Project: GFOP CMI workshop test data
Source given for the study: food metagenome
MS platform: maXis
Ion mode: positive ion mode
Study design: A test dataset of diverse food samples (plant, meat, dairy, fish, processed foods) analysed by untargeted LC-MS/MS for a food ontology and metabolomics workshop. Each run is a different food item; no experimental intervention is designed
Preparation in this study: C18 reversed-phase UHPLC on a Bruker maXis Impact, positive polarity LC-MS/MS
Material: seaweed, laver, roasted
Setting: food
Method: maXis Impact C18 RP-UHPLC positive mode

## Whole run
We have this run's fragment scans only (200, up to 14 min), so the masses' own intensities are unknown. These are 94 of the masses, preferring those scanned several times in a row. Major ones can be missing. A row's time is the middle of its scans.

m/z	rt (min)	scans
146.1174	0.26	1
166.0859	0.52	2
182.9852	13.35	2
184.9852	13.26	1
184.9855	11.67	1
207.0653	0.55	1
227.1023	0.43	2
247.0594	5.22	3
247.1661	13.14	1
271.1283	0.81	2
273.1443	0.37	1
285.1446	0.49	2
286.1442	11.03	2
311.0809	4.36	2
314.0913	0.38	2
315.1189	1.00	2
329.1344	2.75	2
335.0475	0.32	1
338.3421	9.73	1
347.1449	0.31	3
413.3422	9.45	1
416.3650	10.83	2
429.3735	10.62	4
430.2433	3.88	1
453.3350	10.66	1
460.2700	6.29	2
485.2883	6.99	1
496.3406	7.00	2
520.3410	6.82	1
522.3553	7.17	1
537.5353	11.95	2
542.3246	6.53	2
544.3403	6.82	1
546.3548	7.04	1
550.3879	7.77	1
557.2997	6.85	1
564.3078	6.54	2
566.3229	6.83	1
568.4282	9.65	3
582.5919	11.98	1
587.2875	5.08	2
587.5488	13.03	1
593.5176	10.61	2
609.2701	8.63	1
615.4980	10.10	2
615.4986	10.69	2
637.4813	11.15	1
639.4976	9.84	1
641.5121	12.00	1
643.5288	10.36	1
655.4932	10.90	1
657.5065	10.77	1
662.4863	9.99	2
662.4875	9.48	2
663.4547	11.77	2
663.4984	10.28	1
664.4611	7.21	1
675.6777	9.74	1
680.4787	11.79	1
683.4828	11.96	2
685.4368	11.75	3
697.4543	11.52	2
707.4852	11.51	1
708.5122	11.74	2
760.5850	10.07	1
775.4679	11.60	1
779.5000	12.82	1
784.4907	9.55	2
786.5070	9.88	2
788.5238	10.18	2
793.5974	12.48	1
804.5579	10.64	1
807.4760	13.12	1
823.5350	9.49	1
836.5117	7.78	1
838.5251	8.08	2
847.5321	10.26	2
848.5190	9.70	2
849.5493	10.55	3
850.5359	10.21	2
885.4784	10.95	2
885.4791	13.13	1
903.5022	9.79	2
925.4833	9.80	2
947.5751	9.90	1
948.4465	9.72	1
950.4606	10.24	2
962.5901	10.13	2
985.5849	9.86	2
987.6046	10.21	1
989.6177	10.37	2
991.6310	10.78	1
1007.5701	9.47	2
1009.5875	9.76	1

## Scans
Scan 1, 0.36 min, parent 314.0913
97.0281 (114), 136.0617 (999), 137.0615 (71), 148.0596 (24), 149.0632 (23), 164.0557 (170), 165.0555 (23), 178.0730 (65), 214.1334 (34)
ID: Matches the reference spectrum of 5'-Deoxy-5'-(methylsulfinyl)adenosine. Formula C11H15N5O4S, ion [M+H]+, structure CS(=O)CC1OC(n2cnc3c(N)ncnc32)C(O)C1O. Belongs to Nucleosides, nucleotides, and analogues / 5'-deoxyribonucleosides.
Peak formulas, by exact mass:
178.0730: C7H8N5O+
148.0596: C5H10NO4+
136.0617: C5H6N5+ protonated adenine
97.0281: C5H5O2+

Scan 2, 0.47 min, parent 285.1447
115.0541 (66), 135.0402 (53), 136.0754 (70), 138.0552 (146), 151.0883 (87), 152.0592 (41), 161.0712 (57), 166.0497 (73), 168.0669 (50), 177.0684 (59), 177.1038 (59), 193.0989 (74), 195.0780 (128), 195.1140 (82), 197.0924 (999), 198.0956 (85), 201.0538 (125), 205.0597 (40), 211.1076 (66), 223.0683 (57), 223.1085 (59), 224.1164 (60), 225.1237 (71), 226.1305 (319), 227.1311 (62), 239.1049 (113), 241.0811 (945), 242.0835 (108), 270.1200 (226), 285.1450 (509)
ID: Palythene, CC=CNC1=C(OC)C(=NCC(=O)O)CC(O)(CO)C1; C13H20N2O5, [M+H]+. No standard was run. Class: Carboxylic acids and derivatives.
Structure candidates for C13H20N2O5 [M+H]+, most likely first:
Palythene, CC=CNC1=C(OC)C(=NCC(=O)O)CC(O)(CO)C1: 0.94
something else: 0.06
Peak formulas, by exact mass:
285.1450: C13H21N2O5+ (precursor)
270.1200: C12H18N2O5+•
241.0811: C10H13N2O5+ (loss of C3H8)
226.1305: C11H18N2O3+•
225.1237: C11H17N2O3+ (piece *N=C1CC(O)(CO)CC(NC=CC)=C1OC)
223.1085: C11H15N2O3+ (loss of C2H6O2)
211.1076: C10H15N2O3+ (loss of C3H6O2)
197.0924: C9H13N2O3+ (loss of C4H8O2)
166.0497: C8H8NO3+
138.0552: C7H8NO2+
136.0754: C8H10NO+
135.0402: C3H7N2O4+
115.0541: C9H7+

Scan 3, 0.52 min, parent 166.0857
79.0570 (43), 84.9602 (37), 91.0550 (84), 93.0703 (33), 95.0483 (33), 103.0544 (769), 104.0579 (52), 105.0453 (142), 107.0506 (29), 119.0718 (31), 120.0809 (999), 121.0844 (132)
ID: Phenylalanine, C9H11NO2, [M+H]+, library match (level 2). SMILES NC(Cc1ccccc1)C(=O)O.
Peak formulas, by exact mass:
120.0809: C8H10N+ phenylalanine immonium
103.0544: C8H7+ (loss of CH5NO2)
95.0483: C6H7O+ (loss of C3H5NO)
93.0703: C7H9+ (piece *Cc1ccccc1)
91.0550: C7H7+ benzyl/tropylium

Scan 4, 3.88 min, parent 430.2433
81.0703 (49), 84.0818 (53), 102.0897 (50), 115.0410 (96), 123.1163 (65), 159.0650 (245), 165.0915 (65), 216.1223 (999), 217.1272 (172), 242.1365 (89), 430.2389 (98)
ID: Likely COC(=O)CCC(=O)OCCN1C(C)(C)CC(OC(=O)CCC(=O)OC)CC1(C)C (C21H35NO8, [M+H]+).
Structure candidates for C21H35NO8 [M+H]+, most likely first:
COC(=O)CCC(=O)OCCN1C(C)(C)CC(OC(=O)CCC(=O)OC)CC1(C)C: 0.78
something else: 0.22
Peak formulas, by exact mass:
430.2389: C21H36NO8+ (precursor)
216.1223: C10H18NO4+
165.0915: C10H13O2+
159.0650: C7H11O4+ (piece *CCOC(=O)CCC(=O)OC)
123.1163: C9H15+
81.0703: C6H9+

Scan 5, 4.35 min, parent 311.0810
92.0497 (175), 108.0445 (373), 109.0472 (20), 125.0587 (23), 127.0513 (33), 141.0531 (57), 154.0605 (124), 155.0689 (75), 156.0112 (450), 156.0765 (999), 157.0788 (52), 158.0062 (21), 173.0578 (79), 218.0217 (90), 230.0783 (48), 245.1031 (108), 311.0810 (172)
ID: Likely Sulfadimethoxine, COc1cc(NS(=O)(=O)c2ccc(N)cc2)nc(OC)n1 (C12H14N4O4S, [M+H]+). Class: Benzene and substituted derivatives.
Structure candidates for C12H14N4O4S [M+H]+, most likely first:
Sulfadimethoxine, COc1cc(NS(=O)(=O)c2ccc(N)cc2)nc(OC)n1: 0.79
sulphamoprine, COc1cc(OC)nc(NS(=O)(=O)c2ccc(N)cc2)n1: 0.09
Sulfadoxine, COc1ncnc(NS(=O)(=O)c2ccc(N)cc2)c1OC: 0.05
something else: 0.07
Peak formulas, by exact mass:
311.0810: C12H15N4O4S+ (precursor)
245.1031: C12H13N4O2+ (loss of H2O2S)
156.0765: C6H10N3O2+ (piece *Nc1cc(OC)nc(OC)n1)
156.0112: C6H6NO2S+ (piece *S(=O)(=O)c1ccc(N)cc1)
154.0605: C6H8N3O2+ (piece *Nc1cc(OC)nc(OC)n1)
108.0445: C6H6NO+
92.0497: C6H6N+ (piece *c1ccc(N)cc1)

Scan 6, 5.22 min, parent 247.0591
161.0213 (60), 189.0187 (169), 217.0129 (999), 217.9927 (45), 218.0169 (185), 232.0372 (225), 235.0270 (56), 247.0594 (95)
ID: [M+H]+ of Isopimpinellin (C13H10O5); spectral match. COc1c2ccoc2c(OC)c2oc(=O)ccc12. (Coumarins and derivatives).
Peak formulas, by exact mass:
247.0594: C13H11O5+ (precursor)
232.0372: C12H8O5+•

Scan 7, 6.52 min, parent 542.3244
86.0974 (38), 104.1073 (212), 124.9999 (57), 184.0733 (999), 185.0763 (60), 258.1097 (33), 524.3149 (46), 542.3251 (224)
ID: Level 3: LPC 20:5 | C28H48NO7P | [M+H]+.
Peak formulas, by exact mass:
542.3251: C28H49NO7P+ (precursor)
524.3149: C28H47NO6P+ (loss of H2O)
184.0733: C5H15NO4P+
124.9999: C2H6O4P+
104.1073: C5H14NO+

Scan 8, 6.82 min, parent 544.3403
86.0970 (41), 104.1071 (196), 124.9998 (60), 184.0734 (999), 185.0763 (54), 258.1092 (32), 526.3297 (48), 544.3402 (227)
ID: [M+H]+ of LPC 20:4, C28H50NO7P (rule-based lipid annotation). Double-bond position and branching are not determined.
Peak formulas, by exact mass:
544.3402: C28H51NO7P+ (precursor)
526.3297: C28H49NO6P+ (loss of H2O)
184.0734: C5H15NO4P+
124.9998: C2H6O4P+
104.1071: C5H14NO+
86.0970: C5H12N+

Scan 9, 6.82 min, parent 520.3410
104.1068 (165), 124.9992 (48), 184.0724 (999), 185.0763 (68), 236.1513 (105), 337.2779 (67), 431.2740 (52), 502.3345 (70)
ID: Level 3: LPC 18:2 | C26H50NO7P | [M+H]+. The chain is known only by its carbons and double bonds.
Peak formulas, by exact mass:
124.9992: C2H6O4P+
104.1068: C5H14NO+

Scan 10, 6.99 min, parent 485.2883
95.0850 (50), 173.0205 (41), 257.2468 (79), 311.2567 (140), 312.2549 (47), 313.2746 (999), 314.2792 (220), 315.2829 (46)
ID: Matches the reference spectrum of LPG 16:0: C22H45O9P, ion [M+H]+.
Peak formulas, by exact mass:
313.2746: C19H37O3+
257.2468: C16H33O2+
173.0205: C3H10O6P+

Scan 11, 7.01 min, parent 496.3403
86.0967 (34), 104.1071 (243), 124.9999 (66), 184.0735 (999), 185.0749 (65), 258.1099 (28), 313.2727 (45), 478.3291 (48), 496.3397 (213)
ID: [M+H]+ of LPC 16:0, C24H50NO7P (rule-based lipid annotation).
Peak formulas, by exact mass:
496.3397: C24H51NO7P+ (precursor)
478.3291: C24H49NO6P+ (loss of H2O)
313.2727: C19H37O3+
184.0735: C5H15NO4P+
124.9999: C2H6O4P+
104.1071: C5H14NO+

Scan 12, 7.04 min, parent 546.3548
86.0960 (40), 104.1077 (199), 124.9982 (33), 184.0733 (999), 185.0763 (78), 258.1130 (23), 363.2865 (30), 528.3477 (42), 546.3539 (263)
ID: LPC 20:3, C28H52NO7P, [M+H]+; lysophosphatidylcholine by its class-specific fragments.
Peak formulas, by exact mass:
546.3539: C28H53NO7P+ (precursor)
184.0733: C5H15NO4P+
104.1077: C5H14NO+
86.0960: C5H12N+

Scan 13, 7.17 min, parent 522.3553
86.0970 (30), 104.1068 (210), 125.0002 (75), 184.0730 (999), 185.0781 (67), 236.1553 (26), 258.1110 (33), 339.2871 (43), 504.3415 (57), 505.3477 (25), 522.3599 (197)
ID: LPC 18:1, C26H52NO7P, [M+H]+; lysophosphatidylcholine by its class-specific fragments.
Peak formulas, by exact mass:
522.3599: C26H53NO7P+ (precursor)
184.0730: C5H15NO4P+
125.0002: C2H6O4P+
104.1068: C5H14NO+

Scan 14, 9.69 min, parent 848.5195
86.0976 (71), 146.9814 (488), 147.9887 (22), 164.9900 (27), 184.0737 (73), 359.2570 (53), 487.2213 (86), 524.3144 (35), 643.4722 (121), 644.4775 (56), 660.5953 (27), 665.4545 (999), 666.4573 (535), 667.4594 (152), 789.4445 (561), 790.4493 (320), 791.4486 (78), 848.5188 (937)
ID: Probably PC 40:10, C48H76NO8P, as [M+Na]+.
Peak formulas, by exact mass:
848.5188: C48H76NNaO8P+ (precursor)
789.4445: C45H67NaO8P+ (loss of C3H9N)
487.2213: C25H37NaO6P+
146.9814: C2H5NaO4P+

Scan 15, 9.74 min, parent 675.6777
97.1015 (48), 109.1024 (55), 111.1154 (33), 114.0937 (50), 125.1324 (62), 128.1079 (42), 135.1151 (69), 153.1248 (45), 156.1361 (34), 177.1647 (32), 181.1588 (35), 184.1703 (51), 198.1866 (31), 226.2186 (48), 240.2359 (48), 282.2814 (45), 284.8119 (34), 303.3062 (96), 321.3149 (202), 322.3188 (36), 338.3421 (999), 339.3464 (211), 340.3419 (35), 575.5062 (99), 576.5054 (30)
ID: Tentatively the lipid FA 22:1 amide (C22H43NO, [2M+H]+). This ion alone may not settle the call.
Peak formulas, by exact mass:
338.3421: C22H44NO+
321.3149: C22H41O+
184.1703: C11H22NO+
128.1079: C7H14NO+
125.1324: C9H17+
97.1015: C7H13+

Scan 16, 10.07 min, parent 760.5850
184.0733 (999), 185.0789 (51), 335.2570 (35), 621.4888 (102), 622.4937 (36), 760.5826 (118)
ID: Fragments are those of a phosphatidylcholine. Mass fits PC 34:1, C42H82NO8P, as [M+H]+.
Peak formulas, by exact mass:
760.5826: C42H83NO8P+ (precursor)
184.0733: C5H15NO4P+

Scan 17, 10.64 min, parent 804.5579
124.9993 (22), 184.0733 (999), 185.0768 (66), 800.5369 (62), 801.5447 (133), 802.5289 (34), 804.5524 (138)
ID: Fragments are those of a phosphatidylcholine. Mass fits PC 38:7, C46H78NO8P, as [M+H]+.
Peak formulas, by exact mass:
804.5524: C46H79NO8P+ (precursor)
184.0733: C5H15NO4P+

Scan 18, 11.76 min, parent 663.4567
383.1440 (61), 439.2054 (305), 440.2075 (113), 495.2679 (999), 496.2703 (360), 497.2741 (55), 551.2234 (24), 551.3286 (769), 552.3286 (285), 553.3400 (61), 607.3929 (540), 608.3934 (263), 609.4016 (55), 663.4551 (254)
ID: C42H63O4P, seen as [M+H]+. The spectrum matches Tris(2,4-di-tert-butylphenyl)phosphate, CC(C)(C)c1ccc(OP(=O)(Oc2ccc(C(C)(C)C)cc2C(C)(C)C)Oc2ccc(C(C)(C)C)cc2C(C)(C)C)c(C(C)(C)C)c1 (MSI level 2).
Peak formulas, by exact mass:
663.4551: C42H64O4P+ (precursor)
607.3929: C38H56O4P+ (loss of C4H8)
551.3286: C34H48O4P+
495.2679: C30H40O4P+

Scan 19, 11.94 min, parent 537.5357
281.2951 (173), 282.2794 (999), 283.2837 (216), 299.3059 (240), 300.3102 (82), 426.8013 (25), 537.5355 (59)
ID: [M+H]+ of C34H68N2O2; a weak lead is N-[2-(hexadecanoylamino)ethyl]hexadecanamide, CCCCCCCCCCCCCCCC(=O)NCCNC(=O)CCCCCCCCCCCCCCC or something close to it. Class: Fatty Acyls.
Peak formulas, by exact mass:
537.5355: C34H69N2O2+ (precursor)
299.3059: C18H39N2O+
282.2794: C18H36NO+
281.2951: C18H37N2+

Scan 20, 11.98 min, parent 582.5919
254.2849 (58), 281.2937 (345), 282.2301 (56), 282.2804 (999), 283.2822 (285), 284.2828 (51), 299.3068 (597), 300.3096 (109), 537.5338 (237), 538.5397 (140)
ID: [M+NH4]+ of C36H72N2O2; probably N-[2-(hexadecanoylamino)ethyl]octadecanamide, CCCCCCCCCCCCCCCCCC(=O)NCCNC(=O)CCCCCCCCCCCCCCC or a near isomer.
Peak formulas, by exact mass:
537.5338: C34H69N2O2+ (loss of C2H7N)
299.3068: C18H39N2O+
282.2804: C18H36NO+
254.2849: C17H36N+

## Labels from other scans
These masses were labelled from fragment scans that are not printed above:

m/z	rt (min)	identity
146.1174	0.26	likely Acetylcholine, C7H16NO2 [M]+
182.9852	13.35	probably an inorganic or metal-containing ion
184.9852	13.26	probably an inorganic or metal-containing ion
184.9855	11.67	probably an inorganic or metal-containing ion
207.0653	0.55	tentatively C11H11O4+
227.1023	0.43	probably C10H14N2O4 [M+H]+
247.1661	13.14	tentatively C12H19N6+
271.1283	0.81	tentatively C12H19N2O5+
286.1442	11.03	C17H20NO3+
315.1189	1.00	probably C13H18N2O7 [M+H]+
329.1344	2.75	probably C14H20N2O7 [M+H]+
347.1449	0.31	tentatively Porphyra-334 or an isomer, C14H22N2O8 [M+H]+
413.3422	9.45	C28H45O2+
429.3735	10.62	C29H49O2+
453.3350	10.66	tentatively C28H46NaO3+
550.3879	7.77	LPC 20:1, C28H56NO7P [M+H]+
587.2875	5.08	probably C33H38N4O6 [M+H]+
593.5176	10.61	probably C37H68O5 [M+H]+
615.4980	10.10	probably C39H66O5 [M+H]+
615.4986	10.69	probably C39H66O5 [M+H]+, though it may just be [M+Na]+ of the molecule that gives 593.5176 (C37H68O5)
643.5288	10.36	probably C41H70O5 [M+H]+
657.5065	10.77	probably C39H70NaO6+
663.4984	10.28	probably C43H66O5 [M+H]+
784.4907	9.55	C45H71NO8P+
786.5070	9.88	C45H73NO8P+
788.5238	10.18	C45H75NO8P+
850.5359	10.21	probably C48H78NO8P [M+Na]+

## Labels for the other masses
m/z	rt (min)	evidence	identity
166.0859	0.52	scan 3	putatively Phenylalanine, C9H11NO2 [M+H]+
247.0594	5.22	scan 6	putatively Isopimpinellin, C13H10O5 [M+H]+
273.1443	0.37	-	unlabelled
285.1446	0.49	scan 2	Palythene, C13H20N2O5 [M+H]+
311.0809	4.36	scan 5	likely Sulfadimethoxine, C12H14N4O4S [M+H]+, often an added standard
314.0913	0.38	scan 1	putatively 5'-Deoxy-5'-(methylsulfinyl)adenosine, C11H15N5O4S [M+H]+
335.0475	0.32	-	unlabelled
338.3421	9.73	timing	probably [M+H]+ of the molecule that gives 675.6777 (tentatively FA 22:1 amide), usually a lab contaminant
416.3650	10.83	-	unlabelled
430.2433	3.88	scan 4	likely COC(=O)CCC(=O)OCCN1C(C)(C)CC(OC(=O)CCC(=O)OC)CC1(C)C, C21H35NO8 [M+H]+, usually a lab contaminant
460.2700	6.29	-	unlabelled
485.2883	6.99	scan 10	putatively LPG 16:0, C22H45O9P [M+H]+
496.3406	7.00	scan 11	LPC 16:0, C24H50NO7P [M+H]+
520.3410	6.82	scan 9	LPC 18:2, C26H50NO7P [M+H]+
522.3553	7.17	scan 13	LPC 18:1, C26H52NO7P [M+H]+
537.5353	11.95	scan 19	tentatively N-[2-(hexadecanoylamino)ethyl]hexadecanamide or an isomer, C34H68N2O2 [M+H]+, usually a lab contaminant
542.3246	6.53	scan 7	LPC 20:5, C28H48NO7P [M+H]+
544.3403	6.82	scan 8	LPC 20:4, C28H50NO7P [M+H]+
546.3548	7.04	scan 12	LPC 20:3, C28H52NO7P [M+H]+
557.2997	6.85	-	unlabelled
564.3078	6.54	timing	probably [M+Na]+ of the molecule that gives 542.3246 (LPC 20:5)
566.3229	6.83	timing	probably [M+Na]+ of the molecule that gives 544.3403 (LPC 20:4)
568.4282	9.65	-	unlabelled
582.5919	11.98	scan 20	likely N-[2-(hexadecanoylamino)ethyl]octadecanamide or an isomer, C36H72N2O2 [M+NH4]+, usually a lab contaminant
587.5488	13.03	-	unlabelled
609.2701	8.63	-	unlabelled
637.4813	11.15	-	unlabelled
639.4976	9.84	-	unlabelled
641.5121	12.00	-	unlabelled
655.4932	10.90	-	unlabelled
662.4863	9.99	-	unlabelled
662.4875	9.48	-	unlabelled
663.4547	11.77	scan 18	putatively Tris(2,4-di-tert-butylphenyl)phosphate, C42H63O4P [M+H]+, usually a lab contaminant
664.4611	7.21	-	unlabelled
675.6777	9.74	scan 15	tentatively FA 22:1 amide, C22H43NO [2M+H]+, usually a lab contaminant
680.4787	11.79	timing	probably [M+NH4]+ of the molecule that gives 663.4547 (putatively Tris(2,4-di-tert-butylphenyl)phosphate), usually a lab contaminant
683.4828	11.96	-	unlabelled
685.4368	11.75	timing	probably [M+Na]+ of the molecule that gives 663.4547 (putatively Tris(2,4-di-tert-butylphenyl)phosphate), usually a lab contaminant
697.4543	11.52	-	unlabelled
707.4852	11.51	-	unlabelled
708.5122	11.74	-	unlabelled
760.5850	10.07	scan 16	PC 34:1, C42H82NO8P [M+H]+
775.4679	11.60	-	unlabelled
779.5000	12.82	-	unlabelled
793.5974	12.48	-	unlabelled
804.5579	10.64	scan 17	PC 38:7, C46H78NO8P [M+H]+
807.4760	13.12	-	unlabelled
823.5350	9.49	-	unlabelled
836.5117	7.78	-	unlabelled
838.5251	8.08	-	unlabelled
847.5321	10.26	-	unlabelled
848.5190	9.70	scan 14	likely PC 40:10, C48H76NO8P [M+Na]+
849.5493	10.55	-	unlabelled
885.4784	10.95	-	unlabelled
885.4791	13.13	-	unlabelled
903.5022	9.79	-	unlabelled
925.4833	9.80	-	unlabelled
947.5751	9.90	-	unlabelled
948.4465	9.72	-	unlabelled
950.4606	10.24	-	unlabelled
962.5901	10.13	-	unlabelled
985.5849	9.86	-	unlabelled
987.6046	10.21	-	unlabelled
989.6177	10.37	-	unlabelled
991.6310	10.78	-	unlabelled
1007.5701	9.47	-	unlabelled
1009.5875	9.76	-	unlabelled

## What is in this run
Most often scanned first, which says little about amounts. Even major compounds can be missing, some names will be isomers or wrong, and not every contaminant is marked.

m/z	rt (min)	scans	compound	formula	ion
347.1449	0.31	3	tentatively Porphyra-334 or an isomer	C14H22N2O8	[M+H]+
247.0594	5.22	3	putatively Isopimpinellin	C13H10O5	[M+H]+
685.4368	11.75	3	putatively Tris(2,4-di-tert-butylphenyl)phosphate, usually a lab contaminant	C42H63O4P	probably [M+Na]+
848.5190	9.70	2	likely PC 40:10	C48H76NO8P	[M+Na]+
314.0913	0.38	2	putatively 5'-Deoxy-5'-(methylsulfinyl)adenosine	C11H15N5O4S	[M+H]+
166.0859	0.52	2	putatively Phenylalanine	C9H11NO2	[M+H]+
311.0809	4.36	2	likely Sulfadimethoxine, often an added standard	C12H14N4O4S	[M+H]+
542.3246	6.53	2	LPC 20:5	C28H48NO7P	[M+H]+
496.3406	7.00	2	LPC 16:0	C24H50NO7P	[M+H]+
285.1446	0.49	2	Palythene	C13H20N2O5	[M+H]+
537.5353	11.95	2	tentatively N-[2-(hexadecanoylamino)ethyl]hexadecanamide or an isomer, usually a lab contaminant	C34H68N2O2	[M+H]+
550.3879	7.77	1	LPC 20:1	C28H56NO7P	[M+H]+
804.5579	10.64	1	PC 38:7	C46H78NO8P	[M+H]+
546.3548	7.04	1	LPC 20:3	C28H52NO7P	[M+H]+
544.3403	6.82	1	LPC 20:4	C28H50NO7P	[M+H]+
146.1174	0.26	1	likely Acetylcholine	C7H16NO2	[M]+
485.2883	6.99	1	putatively LPG 16:0	C22H45O9P	[M+H]+
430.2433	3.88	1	likely COC(=O)CCC(=O)OCCN1C(C)(C)CC(OC(=O)CCC(=O)OC)CC1(C)C, usually a lab contaminant	C21H35NO8	[M+H]+
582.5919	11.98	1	likely N-[2-(hexadecanoylamino)ethyl]octadecanamide or an isomer, usually a lab contaminant	C36H72N2O2	[M+NH4]+
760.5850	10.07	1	PC 34:1	C42H82NO8P	[M+H]+
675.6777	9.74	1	tentatively FA 22:1 amide, usually a lab contaminant	C22H43NO	[2M+H]+
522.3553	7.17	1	LPC 18:1	C26H52NO7P	[M+H]+
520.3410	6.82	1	LPC 18:2	C26H50NO7P	[M+H]+